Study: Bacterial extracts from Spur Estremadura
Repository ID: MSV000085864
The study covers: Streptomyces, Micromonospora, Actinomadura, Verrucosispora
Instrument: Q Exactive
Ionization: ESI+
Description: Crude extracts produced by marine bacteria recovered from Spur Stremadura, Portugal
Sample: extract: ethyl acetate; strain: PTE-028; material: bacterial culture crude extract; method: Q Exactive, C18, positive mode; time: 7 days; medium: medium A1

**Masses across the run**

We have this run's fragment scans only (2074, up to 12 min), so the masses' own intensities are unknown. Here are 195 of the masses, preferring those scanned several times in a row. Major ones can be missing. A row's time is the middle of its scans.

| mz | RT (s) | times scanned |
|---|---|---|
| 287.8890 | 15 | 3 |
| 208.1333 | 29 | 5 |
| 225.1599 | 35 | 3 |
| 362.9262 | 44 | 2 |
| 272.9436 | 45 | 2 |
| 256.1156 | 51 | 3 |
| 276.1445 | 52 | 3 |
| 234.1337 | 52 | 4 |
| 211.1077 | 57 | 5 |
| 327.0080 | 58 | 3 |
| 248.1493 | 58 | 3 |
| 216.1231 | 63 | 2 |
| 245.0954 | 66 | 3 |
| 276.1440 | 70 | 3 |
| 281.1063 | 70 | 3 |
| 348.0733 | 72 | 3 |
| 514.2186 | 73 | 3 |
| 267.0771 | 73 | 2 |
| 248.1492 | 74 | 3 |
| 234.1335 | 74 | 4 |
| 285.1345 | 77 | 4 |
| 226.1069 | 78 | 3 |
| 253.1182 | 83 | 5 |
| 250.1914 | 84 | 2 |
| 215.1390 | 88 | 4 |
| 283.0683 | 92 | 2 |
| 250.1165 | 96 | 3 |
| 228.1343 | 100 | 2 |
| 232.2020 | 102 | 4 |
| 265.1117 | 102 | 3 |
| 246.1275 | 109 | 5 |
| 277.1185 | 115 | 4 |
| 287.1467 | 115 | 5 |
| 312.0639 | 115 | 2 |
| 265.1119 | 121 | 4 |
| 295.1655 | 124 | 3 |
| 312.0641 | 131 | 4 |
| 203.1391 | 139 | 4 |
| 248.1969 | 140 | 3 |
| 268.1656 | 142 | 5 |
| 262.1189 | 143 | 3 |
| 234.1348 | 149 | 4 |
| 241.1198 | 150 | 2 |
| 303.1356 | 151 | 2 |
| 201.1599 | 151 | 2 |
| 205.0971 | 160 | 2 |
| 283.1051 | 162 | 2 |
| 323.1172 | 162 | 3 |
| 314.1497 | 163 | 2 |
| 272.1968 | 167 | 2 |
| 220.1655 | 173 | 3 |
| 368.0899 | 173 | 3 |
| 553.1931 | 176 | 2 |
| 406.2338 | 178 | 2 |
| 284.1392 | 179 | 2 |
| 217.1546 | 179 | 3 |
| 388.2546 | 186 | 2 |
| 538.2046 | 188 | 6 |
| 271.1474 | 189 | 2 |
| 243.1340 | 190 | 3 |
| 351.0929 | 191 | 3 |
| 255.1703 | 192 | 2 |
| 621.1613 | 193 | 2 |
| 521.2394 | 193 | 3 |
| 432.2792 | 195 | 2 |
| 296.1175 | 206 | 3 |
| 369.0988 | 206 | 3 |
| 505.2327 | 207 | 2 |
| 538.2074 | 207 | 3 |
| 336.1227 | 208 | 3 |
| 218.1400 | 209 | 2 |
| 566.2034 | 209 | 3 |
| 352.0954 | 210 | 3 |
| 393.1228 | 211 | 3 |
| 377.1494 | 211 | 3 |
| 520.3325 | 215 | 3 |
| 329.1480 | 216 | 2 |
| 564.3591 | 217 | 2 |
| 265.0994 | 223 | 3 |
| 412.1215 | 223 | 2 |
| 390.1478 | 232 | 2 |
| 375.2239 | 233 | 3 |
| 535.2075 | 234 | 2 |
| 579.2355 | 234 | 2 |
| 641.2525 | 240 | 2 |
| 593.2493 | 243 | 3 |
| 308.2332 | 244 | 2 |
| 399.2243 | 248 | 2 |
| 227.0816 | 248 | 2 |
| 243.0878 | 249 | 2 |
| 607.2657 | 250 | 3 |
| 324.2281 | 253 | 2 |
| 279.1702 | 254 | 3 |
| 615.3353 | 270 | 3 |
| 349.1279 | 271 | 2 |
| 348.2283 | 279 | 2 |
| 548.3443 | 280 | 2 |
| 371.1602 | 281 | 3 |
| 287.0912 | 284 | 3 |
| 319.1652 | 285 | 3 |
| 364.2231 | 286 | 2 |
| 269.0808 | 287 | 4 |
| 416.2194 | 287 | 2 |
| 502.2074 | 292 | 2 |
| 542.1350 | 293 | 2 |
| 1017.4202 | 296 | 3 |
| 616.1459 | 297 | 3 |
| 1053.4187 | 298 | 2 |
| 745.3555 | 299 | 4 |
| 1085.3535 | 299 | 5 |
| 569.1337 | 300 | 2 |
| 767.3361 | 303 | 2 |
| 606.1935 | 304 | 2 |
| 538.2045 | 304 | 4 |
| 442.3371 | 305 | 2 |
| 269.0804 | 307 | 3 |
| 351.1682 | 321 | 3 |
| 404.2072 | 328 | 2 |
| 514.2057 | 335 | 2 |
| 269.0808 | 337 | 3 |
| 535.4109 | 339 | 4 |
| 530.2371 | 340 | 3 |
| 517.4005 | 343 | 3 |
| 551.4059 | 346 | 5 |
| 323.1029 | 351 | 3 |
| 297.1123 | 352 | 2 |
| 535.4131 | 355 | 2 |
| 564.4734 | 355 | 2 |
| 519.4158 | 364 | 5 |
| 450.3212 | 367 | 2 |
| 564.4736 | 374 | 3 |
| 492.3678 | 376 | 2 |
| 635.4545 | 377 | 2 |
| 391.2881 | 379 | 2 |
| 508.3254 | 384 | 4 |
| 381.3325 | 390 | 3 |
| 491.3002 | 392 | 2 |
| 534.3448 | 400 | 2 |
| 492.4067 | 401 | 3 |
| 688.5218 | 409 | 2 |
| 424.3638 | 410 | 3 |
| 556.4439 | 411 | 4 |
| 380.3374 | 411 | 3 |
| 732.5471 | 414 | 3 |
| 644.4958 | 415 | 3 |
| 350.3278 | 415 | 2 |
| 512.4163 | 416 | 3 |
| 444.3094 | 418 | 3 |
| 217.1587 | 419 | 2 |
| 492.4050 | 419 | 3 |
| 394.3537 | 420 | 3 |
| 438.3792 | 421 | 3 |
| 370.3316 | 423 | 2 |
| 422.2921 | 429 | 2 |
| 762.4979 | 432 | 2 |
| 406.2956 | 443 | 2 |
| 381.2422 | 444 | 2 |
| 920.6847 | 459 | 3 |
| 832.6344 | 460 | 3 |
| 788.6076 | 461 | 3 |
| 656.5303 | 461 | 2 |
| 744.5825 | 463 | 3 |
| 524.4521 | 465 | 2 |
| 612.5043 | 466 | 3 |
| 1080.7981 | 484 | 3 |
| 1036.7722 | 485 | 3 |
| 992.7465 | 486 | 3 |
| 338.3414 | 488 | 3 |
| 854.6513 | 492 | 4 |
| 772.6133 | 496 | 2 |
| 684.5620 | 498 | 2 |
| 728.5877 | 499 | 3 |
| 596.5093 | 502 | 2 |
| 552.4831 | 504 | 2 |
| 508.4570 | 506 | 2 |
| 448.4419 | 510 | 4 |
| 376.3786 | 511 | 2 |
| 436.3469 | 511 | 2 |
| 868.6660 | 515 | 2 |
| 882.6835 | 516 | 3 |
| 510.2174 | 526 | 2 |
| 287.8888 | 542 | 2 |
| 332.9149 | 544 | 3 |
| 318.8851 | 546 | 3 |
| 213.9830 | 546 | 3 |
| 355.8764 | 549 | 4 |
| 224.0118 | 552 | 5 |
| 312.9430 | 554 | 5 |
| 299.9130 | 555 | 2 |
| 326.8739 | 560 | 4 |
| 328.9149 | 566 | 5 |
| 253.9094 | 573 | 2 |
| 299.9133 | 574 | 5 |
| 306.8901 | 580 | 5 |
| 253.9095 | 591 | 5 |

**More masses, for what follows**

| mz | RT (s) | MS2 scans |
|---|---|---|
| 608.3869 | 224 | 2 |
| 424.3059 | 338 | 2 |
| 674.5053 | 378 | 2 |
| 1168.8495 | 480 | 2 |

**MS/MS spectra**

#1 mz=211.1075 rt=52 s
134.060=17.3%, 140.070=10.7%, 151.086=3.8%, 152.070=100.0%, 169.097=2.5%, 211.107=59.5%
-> Tentatively CC(=O)NCc1c(CO)cnc(C)c1O (C10H14N2O3, [M+H]+).
Peak formulas, by exact mass:
134.060 C8H8NO+ loss of C2H7NO2
140.070 C7H10NO2+ loss of C3H5NO
152.070 C8H10NO2+ loss of C2H5NO
211.107 C10H15N2O3+ (precursor)
Chance of each structure for C10H14N2O3 [M+H]+:
CC(=O)NCc1c(CO)cnc(C)c1O 0.65
CC(=O)NCc1c(C)cc(C)n(O)c1=O 0.04
CC(=O)OCc1cnc(C)c(O)c1CN 0.04
other 0.27

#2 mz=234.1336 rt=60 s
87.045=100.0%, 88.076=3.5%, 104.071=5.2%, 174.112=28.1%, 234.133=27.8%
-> Tentatively 2-[2-acetyloxyethyl(2-hydroxyethyl)amino]ethyl acetate, CC(=O)OCCN(CCO)CCOC(C)=O (C10H19NO5, [M+H]+).
Peak formulas, by exact mass:
87.045 C4H7O2+
104.071 C4H10NO2+
174.112 C8H16NO3+ loss of C2H4O2
234.133 C10H20NO5+ (precursor)
Chance of each structure for C10H19NO5 [M+H]+:
2-[2-acetyloxyethyl(2-hydroxyethyl)amino]ethyl acetate, CC(=O)OCCN(CCO)CCOC(C)=O 0.64
other 0.36

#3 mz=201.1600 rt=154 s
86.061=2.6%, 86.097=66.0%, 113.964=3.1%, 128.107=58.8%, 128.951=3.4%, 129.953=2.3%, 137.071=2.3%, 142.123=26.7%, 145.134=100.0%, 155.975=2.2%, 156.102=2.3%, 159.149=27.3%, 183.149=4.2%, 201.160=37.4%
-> C10H20N2O2, [M+H]+, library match (level 2). SMILES CCC(=O)NCCCCCNC(C)=O No standard was run, so an isomer is possible.
Peak formulas, by exact mass:
86.061 C4H8NO+
86.097 C5H12N+
128.107 C7H14NO+ loss of C3H7NO
142.123 C8H16NO+ (piece *CCCCCNC(=O)CC)
145.134 C7H17N2O+ (piece *NCCCCCNC(C)=O)
159.149 C8H19N2O+ loss of C2H2O
183.149 C10H19N2O+ loss of H2O
201.160 C10H21N2O2+ (precursor)

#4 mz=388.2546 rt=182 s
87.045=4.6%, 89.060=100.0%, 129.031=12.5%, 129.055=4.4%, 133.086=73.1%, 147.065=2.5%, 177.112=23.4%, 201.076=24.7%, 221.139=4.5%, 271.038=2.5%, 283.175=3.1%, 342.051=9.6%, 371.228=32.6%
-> Likely Octaethylene glycol, OCCOCCOCCOCCOCCOCCOCCOCCO (C16H34O9, [M+NH4]+).
Peak formulas, by exact mass:
87.045 C4H7O2+
89.060 C4H9O2+ (piece *CCOCCO)
129.055 C6H9O3+
133.086 C6H13O3+ (piece *CCOCCOCCO)
177.112 C8H17O4+ (piece *CCOCCOCCOCCO)
201.076 C9H13O5+
371.228 C16H35O9+ loss of NH3
Chance of each structure for C16H34O9 [M+NH4]+:
Octaethylene glycol, OCCOCCOCCOCCOCCOCCOCCOCCO 0.88
other 0.12

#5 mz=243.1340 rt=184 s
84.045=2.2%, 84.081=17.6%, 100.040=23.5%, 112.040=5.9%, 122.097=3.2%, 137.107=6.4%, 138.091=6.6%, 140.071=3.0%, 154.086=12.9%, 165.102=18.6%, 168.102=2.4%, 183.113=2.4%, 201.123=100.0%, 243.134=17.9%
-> UNII-73HDP58ZFK, C11H18N2O4, [M+H]+, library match (level 2). SMILES C1(=O)CCC(=O)N1CCCCCN(O)C(C)=O Could also be CC(=O)N(O)CCCCCn1c(O)ccc1O.
Peak formulas, by exact mass:
84.081 C5H10N+
100.040 C4H6NO2+
112.040 C5H6NO2+
122.097 C8H12N+
137.107 C8H13N2+
138.091 C8H12NO+
140.071 C7H10NO2+
154.086 C8H12NO2+ loss of C3H7NO2
165.102 C9H13N2O+ loss of C2H6O3
168.102 C9H14NO2+ loss of C2H5NO2
183.113 C9H15N2O2+ loss of C2H4O2
201.123 C9H17N2O3+ loss of C2H2O
243.134 C11H19N2O4+ (precursor)

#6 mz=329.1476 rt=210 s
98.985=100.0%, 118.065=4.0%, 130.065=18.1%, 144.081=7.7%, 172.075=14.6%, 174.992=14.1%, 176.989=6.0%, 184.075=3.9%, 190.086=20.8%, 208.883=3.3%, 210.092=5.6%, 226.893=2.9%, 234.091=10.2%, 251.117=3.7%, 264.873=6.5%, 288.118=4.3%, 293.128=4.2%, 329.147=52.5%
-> Likely COc1cc(C=CC(=O)NCCCCNC(C)=O)ccc1O (C16H22N2O4, [M+Na]+). This ion alone may not settle the call.
Peak formulas, by exact mass:
130.065 C9H8N+
144.081 C10H10N+
172.075 C11H10NO+
190.086 C11H12NO2+
210.092 C14H12NO+
234.091 C16H12NO+
329.147 C16H22N2NaO4+ (precursor)

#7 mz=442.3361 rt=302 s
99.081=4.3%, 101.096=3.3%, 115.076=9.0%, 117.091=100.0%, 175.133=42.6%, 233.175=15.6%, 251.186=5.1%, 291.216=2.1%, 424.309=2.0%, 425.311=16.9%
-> Likely PPG (7), CC(O)COC(C)COC(C)COC(C)COC(C)COC(C)COC(C)CO (C21H44O8, [M+NH4]+).
Peak formulas, by exact mass:
99.081 C6H11O+
115.076 C6H11O2+
117.091 C6H13O2+
175.133 C9H19O3+
233.175 C12H25O4+
251.186 C12H27O5+
425.311 C21H45O8+ loss of NH3
Chance of each structure for C21H44O8 [M+NH4]+:
PPG (7), CC(O)COC(C)COC(C)COC(C)COC(C)COC(C)COC(C)CO 0.76
CC(O)COCC(C)OCC(C)OCC(C)OCC(C)OCC(C)OCC(C)O 0.04
other 0.20

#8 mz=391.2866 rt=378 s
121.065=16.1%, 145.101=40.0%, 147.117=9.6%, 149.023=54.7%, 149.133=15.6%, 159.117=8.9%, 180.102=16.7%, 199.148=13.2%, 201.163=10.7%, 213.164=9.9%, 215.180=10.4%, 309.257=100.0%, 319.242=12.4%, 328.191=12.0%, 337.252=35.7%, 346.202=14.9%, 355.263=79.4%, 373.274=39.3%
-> Neutral formula C24H38O4 ([M+H]+); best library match 12-Ketolithocholic acid, SMILES CC(CCC(=O)O)C1CCC2C3CCC4CC(O)CCC4(C)C3CC(=O)C12C.
Peak formulas, by exact mass:
145.101 C11H13+
147.117 C11H15+
149.023 C8H5O3+
149.133 C11H17+
159.117 C12H15+
199.148 C15H19+
201.163 C15H21+
213.164 C16H21+
215.180 C16H23+
309.257 C23H33+
319.242 C24H31+
337.252 C24H33O+ loss of 3 H2O
355.263 C24H35O2+ loss of 2 H2O
373.274 C24H37O3+ loss of H2O

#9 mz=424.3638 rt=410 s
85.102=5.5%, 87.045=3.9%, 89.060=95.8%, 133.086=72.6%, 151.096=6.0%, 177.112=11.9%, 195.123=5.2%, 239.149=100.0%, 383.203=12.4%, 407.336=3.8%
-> [M+NH4]+ of C22H46O6; probably Laureth-5, CCCCCCCCCCCCOCCOCCOCCOCCOCCO or a near isomer.
Peak formulas, by exact mass:
85.102 C6H13+
151.096 C6H15O4+
195.123 C8H19O5+
239.149 C10H23O6+
Chance of each structure for C22H46O6 [M+NH4]+:
Laureth-5, CCCCCCCCCCCCOCCOCCOCCOCCOCCO 0.48
CCCCCCCCCCC(C)OCCOCCOCCOCCOCCO 0.17
CCCCCCCCCC(CC)OCCOCCOCCOCCOCCO 0.09
CCCCCCCC(CCCC)OCCOCCOCCOCCOCCO 0.04
other 0.22

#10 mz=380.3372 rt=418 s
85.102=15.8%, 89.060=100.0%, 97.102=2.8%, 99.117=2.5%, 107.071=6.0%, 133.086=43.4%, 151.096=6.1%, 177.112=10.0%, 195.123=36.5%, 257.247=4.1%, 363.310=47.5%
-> [M+NH4]+ of C20H42O5; probably 3,6,9,12-Tetraoxatetracosan-1-ol, CCCCCCCCCCCCOCCOCCOCCOCCO or a near isomer. Class: Organooxygen compounds.
Peak formulas, by exact mass:
85.102 C6H13+
107.071 C4H11O3+
151.096 C6H15O4+
195.123 C8H19O5+
363.310 C20H43O5+ loss of NH3

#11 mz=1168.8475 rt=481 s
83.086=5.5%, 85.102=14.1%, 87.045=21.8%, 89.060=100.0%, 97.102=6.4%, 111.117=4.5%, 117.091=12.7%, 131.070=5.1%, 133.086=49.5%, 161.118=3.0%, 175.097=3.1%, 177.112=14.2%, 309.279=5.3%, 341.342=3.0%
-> [M+NH4]+ of C58H118O21; a weak lead is CCCCCCCCCCCCCCCCCCOCCOCCOCCOCCOCCOCCOCCOCCOCCOCCOCCOCCOCCOCCOCCOCCOCCOCCOCCOCCO or something close to it.
Peak formulas, by exact mass:
83.086 C6H11+
85.102 C6H13+
87.045 C4H7O2+
89.060 C4H9O2+
97.102 C7H13+
111.117 C8H15+
117.091 C6H13O2+
131.070 C6H11O3+
133.086 C6H13O3+
177.112 C8H17O4+
309.279 C20H37O2+

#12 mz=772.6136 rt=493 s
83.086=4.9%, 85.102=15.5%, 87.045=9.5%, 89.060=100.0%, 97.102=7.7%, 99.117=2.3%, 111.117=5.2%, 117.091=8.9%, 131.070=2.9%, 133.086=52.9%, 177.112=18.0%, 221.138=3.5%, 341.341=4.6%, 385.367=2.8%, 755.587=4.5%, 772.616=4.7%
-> [M+NH4]+ of C40H82O12; probably CCCCCCCCCCCCCCCCCCOCCOCCOCCOCCOCCOCCOCCOCCOCCOCCOCCO or a near isomer.
Peak formulas, by exact mass:
83.086 C6H11+
85.102 C6H13+
87.045 C4H7O2+
89.060 C4H9O2+
97.102 C7H13+
111.117 C8H15+
117.091 C6H13O2+
133.086 C6H13O3+
177.112 C8H17O4+
341.341 C22H45O2+
755.587 C40H83O12+ loss of NH3
772.616 C40H86NO12+ (precursor)

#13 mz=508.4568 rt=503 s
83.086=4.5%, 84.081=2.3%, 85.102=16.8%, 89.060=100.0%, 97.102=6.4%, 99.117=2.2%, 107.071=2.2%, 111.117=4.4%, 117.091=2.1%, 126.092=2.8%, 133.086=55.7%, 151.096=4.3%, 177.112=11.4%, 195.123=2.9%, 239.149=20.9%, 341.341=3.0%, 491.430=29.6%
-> [M+NH4]+ of C28H58O6; a weak lead is 2-[2-[2-[2-(2-octadecoxyethoxy)ethoxy]ethoxy]ethoxy]ethanol, CCCCCCCCCCCCCCCCCCOCCOCCOCCOCCOCCO or something close to it.
Peak formulas, by exact mass:
83.086 C6H11+
85.102 C6H13+
97.102 C7H13+
111.117 C8H15+
151.096 C6H15O4+
239.149 C10H23O6+
491.430 C28H59O6+ loss of NH3

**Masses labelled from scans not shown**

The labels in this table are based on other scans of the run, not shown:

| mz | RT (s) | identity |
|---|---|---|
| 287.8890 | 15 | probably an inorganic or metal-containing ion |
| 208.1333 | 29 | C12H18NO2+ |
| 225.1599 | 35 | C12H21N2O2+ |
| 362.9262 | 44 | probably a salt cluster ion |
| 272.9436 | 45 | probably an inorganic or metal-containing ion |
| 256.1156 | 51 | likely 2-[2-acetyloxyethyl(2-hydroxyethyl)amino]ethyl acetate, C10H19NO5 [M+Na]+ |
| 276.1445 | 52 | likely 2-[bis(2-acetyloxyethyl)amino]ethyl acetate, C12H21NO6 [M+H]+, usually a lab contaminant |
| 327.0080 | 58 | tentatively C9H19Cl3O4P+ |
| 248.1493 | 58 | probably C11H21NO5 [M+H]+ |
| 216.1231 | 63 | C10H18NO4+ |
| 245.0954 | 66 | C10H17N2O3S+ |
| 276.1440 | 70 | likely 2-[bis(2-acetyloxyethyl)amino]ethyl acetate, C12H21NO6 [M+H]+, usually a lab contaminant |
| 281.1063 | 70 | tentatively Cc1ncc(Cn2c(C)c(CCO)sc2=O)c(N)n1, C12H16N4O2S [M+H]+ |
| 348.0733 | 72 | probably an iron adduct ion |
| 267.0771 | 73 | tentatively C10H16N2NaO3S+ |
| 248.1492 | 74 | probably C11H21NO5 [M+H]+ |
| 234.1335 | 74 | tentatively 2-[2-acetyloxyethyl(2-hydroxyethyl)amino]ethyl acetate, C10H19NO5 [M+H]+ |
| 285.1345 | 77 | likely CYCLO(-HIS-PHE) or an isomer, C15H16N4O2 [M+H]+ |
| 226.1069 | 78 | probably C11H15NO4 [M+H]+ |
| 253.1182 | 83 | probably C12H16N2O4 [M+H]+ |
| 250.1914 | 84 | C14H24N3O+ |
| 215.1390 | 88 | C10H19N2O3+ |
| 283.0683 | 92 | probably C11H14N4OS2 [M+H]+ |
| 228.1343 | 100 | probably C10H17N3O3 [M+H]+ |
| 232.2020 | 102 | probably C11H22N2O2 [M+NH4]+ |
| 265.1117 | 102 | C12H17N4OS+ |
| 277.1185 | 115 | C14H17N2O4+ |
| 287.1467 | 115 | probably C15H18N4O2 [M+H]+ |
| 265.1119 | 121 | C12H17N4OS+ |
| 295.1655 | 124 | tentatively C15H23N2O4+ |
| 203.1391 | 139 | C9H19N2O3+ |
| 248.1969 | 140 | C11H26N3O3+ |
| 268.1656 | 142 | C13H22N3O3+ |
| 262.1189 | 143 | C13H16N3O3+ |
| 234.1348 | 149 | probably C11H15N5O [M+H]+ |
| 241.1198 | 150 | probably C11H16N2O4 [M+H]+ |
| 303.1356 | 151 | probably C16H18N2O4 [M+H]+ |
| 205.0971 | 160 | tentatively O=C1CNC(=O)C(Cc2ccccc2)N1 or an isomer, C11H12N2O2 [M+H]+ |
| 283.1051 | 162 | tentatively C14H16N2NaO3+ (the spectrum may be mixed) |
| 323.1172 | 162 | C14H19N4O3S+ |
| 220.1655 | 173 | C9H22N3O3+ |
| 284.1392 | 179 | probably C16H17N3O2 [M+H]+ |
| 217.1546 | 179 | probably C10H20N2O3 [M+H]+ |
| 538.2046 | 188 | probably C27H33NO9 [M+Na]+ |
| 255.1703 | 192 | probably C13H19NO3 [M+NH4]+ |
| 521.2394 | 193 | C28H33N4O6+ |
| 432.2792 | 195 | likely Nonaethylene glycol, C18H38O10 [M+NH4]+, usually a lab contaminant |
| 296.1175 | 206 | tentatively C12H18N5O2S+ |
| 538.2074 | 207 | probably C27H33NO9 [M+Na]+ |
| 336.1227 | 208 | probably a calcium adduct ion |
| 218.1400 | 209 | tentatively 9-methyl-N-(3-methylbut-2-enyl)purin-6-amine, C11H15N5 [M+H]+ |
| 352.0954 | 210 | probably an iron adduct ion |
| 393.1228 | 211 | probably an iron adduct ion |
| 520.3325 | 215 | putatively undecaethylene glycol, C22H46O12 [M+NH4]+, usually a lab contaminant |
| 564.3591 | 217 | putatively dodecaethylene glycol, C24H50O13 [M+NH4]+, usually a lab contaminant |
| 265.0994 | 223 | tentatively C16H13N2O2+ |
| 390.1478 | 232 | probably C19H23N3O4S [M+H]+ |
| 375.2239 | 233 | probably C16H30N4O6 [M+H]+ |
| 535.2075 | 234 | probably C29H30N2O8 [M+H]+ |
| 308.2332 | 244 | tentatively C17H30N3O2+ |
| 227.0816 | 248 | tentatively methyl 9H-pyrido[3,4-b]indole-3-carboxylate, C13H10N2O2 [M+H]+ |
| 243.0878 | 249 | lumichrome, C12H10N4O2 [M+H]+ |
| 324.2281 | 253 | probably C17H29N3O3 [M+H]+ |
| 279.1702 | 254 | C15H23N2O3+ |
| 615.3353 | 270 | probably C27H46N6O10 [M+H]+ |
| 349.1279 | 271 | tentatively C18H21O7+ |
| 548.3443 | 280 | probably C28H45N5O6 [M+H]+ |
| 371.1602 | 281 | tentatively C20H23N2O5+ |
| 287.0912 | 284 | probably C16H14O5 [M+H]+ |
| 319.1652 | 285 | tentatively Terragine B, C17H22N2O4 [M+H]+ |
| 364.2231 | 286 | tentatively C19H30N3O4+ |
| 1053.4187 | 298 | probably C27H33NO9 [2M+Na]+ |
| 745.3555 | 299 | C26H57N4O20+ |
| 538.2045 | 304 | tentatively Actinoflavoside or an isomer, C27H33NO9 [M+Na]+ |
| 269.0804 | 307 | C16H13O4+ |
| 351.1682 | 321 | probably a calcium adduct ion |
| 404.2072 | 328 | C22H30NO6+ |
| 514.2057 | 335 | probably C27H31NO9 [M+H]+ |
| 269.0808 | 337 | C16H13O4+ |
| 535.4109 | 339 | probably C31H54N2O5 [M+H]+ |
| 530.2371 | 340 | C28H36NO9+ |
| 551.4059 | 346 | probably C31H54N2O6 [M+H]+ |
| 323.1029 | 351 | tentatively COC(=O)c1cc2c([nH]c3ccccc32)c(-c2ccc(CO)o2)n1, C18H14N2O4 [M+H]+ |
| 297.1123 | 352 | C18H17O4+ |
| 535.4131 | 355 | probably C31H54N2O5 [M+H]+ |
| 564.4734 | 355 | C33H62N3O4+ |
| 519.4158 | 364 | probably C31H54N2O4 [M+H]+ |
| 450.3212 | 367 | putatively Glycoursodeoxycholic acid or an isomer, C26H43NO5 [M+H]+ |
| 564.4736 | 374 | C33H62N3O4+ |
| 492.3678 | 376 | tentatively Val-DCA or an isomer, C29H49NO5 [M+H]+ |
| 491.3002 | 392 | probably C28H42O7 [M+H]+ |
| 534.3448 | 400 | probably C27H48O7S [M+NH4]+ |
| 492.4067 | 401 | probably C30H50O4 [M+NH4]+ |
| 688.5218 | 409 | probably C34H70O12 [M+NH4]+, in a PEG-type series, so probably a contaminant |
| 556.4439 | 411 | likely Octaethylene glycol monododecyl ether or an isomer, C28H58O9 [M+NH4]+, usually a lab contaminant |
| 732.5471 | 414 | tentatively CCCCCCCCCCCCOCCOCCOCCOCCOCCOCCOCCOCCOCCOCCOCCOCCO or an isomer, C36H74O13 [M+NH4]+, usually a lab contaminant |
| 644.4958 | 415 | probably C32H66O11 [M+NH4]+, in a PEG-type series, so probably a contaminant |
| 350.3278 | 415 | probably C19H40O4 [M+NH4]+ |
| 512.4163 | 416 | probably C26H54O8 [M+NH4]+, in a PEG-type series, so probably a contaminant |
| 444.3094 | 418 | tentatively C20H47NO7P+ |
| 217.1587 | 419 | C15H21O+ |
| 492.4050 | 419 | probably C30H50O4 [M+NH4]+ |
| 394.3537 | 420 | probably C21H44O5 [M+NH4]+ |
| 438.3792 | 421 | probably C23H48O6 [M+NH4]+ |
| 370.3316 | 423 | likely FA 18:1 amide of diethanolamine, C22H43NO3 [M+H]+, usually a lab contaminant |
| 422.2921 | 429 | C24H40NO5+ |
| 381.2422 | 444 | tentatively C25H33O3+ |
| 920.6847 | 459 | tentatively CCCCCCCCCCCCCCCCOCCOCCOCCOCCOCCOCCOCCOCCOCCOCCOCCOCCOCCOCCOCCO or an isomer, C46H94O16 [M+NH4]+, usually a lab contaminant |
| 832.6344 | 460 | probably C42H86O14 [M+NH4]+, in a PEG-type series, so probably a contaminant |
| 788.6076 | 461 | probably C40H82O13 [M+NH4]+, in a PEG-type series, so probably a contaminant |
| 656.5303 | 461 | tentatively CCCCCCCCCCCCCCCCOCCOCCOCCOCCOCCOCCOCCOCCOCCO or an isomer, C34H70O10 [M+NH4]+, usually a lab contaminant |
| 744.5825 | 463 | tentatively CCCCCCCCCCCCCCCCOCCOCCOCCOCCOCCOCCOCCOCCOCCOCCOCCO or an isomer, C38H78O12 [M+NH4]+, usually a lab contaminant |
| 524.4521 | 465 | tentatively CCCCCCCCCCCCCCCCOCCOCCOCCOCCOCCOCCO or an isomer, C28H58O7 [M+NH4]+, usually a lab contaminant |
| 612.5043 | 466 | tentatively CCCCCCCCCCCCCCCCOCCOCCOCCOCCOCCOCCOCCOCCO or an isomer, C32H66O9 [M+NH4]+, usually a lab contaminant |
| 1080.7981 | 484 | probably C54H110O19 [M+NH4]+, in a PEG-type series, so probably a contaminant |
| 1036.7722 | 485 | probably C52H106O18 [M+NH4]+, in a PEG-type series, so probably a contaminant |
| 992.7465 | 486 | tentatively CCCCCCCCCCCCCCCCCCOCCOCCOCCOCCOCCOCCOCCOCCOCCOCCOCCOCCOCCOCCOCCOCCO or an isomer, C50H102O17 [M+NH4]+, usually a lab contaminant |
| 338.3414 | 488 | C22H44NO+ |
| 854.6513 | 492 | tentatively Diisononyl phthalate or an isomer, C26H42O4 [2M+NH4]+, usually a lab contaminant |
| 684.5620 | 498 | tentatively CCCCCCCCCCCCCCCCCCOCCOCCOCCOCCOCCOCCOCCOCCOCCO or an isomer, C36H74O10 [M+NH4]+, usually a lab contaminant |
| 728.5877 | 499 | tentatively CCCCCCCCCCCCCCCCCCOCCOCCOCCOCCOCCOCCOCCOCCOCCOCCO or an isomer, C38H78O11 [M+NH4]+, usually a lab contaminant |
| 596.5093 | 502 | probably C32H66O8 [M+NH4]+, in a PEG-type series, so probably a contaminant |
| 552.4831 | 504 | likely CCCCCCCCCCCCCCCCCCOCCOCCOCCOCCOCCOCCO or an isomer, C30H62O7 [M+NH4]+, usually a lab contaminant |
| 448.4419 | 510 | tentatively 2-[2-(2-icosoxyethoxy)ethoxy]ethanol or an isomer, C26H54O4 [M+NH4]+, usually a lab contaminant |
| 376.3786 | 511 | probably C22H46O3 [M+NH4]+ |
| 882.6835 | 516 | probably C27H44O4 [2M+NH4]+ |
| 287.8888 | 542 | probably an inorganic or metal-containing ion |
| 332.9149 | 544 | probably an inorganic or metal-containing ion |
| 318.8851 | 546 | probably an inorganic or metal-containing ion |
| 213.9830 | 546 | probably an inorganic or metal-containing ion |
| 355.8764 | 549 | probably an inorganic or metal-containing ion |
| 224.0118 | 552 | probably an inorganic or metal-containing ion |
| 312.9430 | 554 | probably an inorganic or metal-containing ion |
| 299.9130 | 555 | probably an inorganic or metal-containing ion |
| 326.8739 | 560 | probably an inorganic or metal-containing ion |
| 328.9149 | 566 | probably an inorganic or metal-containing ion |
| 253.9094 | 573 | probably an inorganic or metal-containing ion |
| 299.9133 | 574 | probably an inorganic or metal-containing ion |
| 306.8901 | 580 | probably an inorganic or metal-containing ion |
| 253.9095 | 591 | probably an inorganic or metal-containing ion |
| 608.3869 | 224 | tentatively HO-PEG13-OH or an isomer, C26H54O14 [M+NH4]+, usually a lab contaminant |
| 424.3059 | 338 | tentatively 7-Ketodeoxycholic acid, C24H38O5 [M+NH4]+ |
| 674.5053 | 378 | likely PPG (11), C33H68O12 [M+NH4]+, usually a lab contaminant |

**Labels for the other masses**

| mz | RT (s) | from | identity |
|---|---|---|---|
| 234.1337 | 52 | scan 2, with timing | probably [M+H]+ of the molecule that gives 256.1156 (C10H19NO5) |
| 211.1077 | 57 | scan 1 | tentatively CC(=O)NCc1c(CO)cnc(C)c1O, C10H14N2O3 [M+H]+ |
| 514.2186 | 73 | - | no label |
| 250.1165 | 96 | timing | probably [M+Na]+ of the molecule that gives 228.1343 (C10H17N3O3) |
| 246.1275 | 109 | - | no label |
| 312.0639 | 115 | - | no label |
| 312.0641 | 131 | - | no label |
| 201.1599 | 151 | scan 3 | putatively CCC(=O)NCCCCCNC(C)=O, C10H20N2O2 [M+H]+ |
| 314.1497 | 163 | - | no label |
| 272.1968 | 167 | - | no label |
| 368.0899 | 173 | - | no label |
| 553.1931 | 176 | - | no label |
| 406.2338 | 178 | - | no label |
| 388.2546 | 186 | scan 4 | likely Octaethylene glycol, C16H34O9 [M+NH4]+, usually a lab contaminant |
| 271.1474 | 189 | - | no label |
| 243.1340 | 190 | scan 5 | putatively UNII-73HDP58ZFK or an isomer, C11H18N2O4 [M+H]+ |
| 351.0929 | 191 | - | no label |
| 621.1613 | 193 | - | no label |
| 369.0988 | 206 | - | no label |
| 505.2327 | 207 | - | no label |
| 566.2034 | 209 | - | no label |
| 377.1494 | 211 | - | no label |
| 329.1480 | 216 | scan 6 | likely COc1cc(C=CC(=O)NCCCCNC(C)=O)ccc1O, C16H22N2O4 [M+Na]+ |
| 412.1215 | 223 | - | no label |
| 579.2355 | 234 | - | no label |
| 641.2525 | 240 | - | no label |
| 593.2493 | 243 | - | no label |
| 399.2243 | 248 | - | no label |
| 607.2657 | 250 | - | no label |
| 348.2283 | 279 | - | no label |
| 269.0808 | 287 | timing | probably [M+H-H2O]+ of the molecule that gives 287.0912 (C16H14O5) |
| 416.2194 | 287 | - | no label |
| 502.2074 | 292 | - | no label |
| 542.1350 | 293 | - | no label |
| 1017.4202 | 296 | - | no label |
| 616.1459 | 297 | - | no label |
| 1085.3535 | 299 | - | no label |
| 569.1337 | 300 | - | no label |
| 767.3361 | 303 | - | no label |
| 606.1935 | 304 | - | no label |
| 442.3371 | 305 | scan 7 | likely PPG (7), C21H44O8 [M+NH4]+, usually a lab contaminant |
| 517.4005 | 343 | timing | probably [M+H-H2O]+ of the molecule that gives 535.4109 (C31H54N2O5) |
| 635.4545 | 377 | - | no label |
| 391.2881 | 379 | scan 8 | putatively 12-Ketolithocholic acid, C24H38O4 [M+H]+ |
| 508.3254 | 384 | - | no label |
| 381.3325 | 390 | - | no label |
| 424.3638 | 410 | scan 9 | likely Laureth-5 or an isomer, C22H46O6 [M+NH4]+, usually a lab contaminant |
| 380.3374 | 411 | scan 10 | likely 3,6,9,12-Tetraoxatetracosan-1-ol or an isomer, C20H42O5 [M+NH4]+, usually a lab contaminant |
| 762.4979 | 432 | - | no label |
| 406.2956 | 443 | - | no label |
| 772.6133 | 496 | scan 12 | likely CCCCCCCCCCCCCCCCCCOCCOCCOCCOCCOCCOCCOCCOCCOCCOCCOCCO or an isomer, C40H82O12 [M+NH4]+, usually a lab contaminant |
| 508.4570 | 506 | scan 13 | tentatively 2-[2-[2-[2-(2-octadecoxyethoxy)ethoxy]ethoxy]ethoxy]ethanol or an isomer, C28H58O6 [M+NH4]+, usually a lab contaminant |
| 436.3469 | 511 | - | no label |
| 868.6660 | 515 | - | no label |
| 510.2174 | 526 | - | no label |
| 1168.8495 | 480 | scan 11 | tentatively CCCCCCCCCCCCCCCCCCOCCOCCOCCOCCOCCOCCOCCOCCOCCOCCOCCOCCOCCOCCOCCOCCOCCOCCOCCOCCO or an isomer, C58H118O21 [M+NH4]+, usually a lab contaminant |

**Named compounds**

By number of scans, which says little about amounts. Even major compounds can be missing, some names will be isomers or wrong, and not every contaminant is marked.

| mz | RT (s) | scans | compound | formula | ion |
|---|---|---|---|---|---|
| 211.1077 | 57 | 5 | tentatively CC(=O)NCc1c(CO)cnc(C)c1O | C10H14N2O3 | [M+H]+ |
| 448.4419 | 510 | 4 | tentatively 2-[2-(2-icosoxyethoxy)ethoxy]ethanol or an isomer, usually a lab contaminant | C26H54O4 | [M+NH4]+ |
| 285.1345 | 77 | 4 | likely CYCLO(-HIS-PHE) or an isomer | C15H16N4O2 | [M+H]+ |
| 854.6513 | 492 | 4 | tentatively Diisononyl phthalate or an isomer, usually a lab contaminant | C26H42O4 | [2M+NH4]+ |
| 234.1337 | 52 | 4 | likely 2-[2-acetyloxyethyl(2-hydroxyethyl)amino]ethyl acetate | C10H19NO5 | probably [M+H]+ |
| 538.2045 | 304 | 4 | tentatively Actinoflavoside or an isomer | C27H33NO9 | [M+Na]+ |
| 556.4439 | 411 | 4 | likely Octaethylene glycol monododecyl ether or an isomer, usually a lab contaminant | C28H58O9 | [M+NH4]+ |
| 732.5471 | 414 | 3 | tentatively CCCCCCCCCCCCOCCOCCOCCOCCOCCOCCOCCOCCOCCOCCOCCOCCO or an isomer, usually a lab contaminant | C36H74O13 | [M+NH4]+ |
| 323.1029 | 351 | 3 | tentatively COC(=O)c1cc2c([nH]c3ccccc32)c(-c2ccc(CO)o2)n1 | C18H14N2O4 | [M+H]+ |
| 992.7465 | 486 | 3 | tentatively CCCCCCCCCCCCCCCCCCOCCOCCOCCOCCOCCOCCOCCOCCOCCOCCOCCOCCOCCOCCOCCOCCO or an isomer, usually a lab contaminant | C50H102O17 | [M+NH4]+ |
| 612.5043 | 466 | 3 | tentatively CCCCCCCCCCCCCCCCOCCOCCOCCOCCOCCOCCOCCOCCO or an isomer, usually a lab contaminant | C32H66O9 | [M+NH4]+ |
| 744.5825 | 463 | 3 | tentatively CCCCCCCCCCCCCCCCOCCOCCOCCOCCOCCOCCOCCOCCOCCOCCOCCO or an isomer, usually a lab contaminant | C38H78O12 | [M+NH4]+ |
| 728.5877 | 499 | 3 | tentatively CCCCCCCCCCCCCCCCCCOCCOCCOCCOCCOCCOCCOCCOCCOCCOCCO or an isomer, usually a lab contaminant | C38H78O11 | [M+NH4]+ |
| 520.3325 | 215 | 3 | putatively undecaethylene glycol, usually a lab contaminant | C22H46O12 | [M+NH4]+ |
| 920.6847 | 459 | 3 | tentatively CCCCCCCCCCCCCCCCOCCOCCOCCOCCOCCOCCOCCOCCOCCOCCOCCOCCOCCOCCOCCO or an isomer, usually a lab contaminant | C46H94O16 | [M+NH4]+ |
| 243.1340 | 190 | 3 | putatively UNII-73HDP58ZFK or an isomer | C11H18N2O4 | [M+H]+ |
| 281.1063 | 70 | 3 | tentatively Cc1ncc(Cn2c(C)c(CCO)sc2=O)c(N)n1 | C12H16N4O2S | [M+H]+ |
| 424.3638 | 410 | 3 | likely Laureth-5 or an isomer, usually a lab contaminant | C22H46O6 | [M+NH4]+ |
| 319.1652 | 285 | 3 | tentatively Terragine B | C17H22N2O4 | [M+H]+ |
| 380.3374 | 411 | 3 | likely 3,6,9,12-Tetraoxatetracosan-1-ol or an isomer, usually a lab contaminant | C20H42O5 | [M+NH4]+ |
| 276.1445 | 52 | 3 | likely 2-[bis(2-acetyloxyethyl)amino]ethyl acetate, usually a lab contaminant | C12H21NO6 | [M+H]+ |
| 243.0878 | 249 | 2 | lumichrome | C12H10N4O2 | [M+H]+ |
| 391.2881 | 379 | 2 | putatively 12-Ketolithocholic acid | C24H38O4 | [M+H]+ |
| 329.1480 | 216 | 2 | likely COc1cc(C=CC(=O)NCCCCNC(C)=O)ccc1O | C16H22N2O4 | [M+Na]+ |
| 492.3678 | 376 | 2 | tentatively Val-DCA or an isomer | C29H49NO5 | [M+H]+ |
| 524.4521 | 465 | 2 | tentatively CCCCCCCCCCCCCCCCOCCOCCOCCOCCOCCOCCO or an isomer, usually a lab contaminant | C28H58O7 | [M+NH4]+ |
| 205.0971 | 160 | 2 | tentatively O=C1CNC(=O)C(Cc2ccccc2)N1 or an isomer | C11H12N2O2 | [M+H]+ |
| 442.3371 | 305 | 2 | likely PPG (7), usually a lab contaminant | C21H44O8 | [M+NH4]+ |
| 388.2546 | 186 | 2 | likely Octaethylene glycol, usually a lab contaminant | C16H34O9 | [M+NH4]+ |
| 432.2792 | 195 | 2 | likely Nonaethylene glycol, usually a lab contaminant | C18H38O10 | [M+NH4]+ |
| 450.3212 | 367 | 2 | putatively Glycoursodeoxycholic acid or an isomer | C26H43NO5 | [M+H]+ |
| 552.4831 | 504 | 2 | likely CCCCCCCCCCCCCCCCCCOCCOCCOCCOCCOCCOCCO or an isomer, usually a lab contaminant | C30H62O7 | [M+NH4]+ |
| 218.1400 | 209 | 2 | tentatively 9-methyl-N-(3-methylbut-2-enyl)purin-6-amine | C11H15N5 | [M+H]+ |
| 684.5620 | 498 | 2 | tentatively CCCCCCCCCCCCCCCCCCOCCOCCOCCOCCOCCOCCOCCOCCOCCO or an isomer, usually a lab contaminant | C36H74O10 | [M+NH4]+ |
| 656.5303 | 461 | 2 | tentatively CCCCCCCCCCCCCCCCOCCOCCOCCOCCOCCOCCOCCOCCOCCO or an isomer, usually a lab contaminant | C34H70O10 | [M+NH4]+ |
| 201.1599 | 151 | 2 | putatively CCC(=O)NCCCCCNC(C)=O | C10H20N2O2 | [M+H]+ |
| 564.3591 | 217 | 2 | putatively dodecaethylene glycol, usually a lab contaminant | C24H50O13 | [M+NH4]+ |
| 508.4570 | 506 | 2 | tentatively 2-[2-[2-[2-(2-octadecoxyethoxy)ethoxy]ethoxy]ethoxy]ethanol or an isomer, usually a lab contaminant | C28H58O6 | [M+NH4]+ |
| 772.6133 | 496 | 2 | likely CCCCCCCCCCCCCCCCCCOCCOCCOCCOCCOCCOCCOCCOCCOCCOCCOCCO or an isomer, usually a lab contaminant | C40H82O12 | [M+NH4]+ |
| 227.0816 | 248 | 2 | tentatively methyl 9H-pyrido[3,4-b]indole-3-carboxylate | C13H10N2O2 | [M+H]+ |
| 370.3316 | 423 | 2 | likely FA 18:1 amide of diethanolamine, usually a lab contaminant | C22H43NO3 | [M+H]+ |
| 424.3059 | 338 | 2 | tentatively 7-Ketodeoxycholic acid | C24H38O5 | [M+NH4]+ |
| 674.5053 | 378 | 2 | likely PPG (11), usually a lab contaminant | C33H68O12 | [M+NH4]+ |
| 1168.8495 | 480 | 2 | tentatively CCCCCCCCCCCCCCCCCCOCCOCCOCCOCCOCCOCCOCCOCCOCCOCCOCCOCCOCCOCCOCCOCCOCCOCCOCCOCCO or an isomer, usually a lab contaminant | C58H118O21 | [M+NH4]+ |
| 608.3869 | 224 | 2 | tentatively HO-PEG13-OH or an isomer, usually a lab contaminant | C26H54O14 | [M+NH4]+ |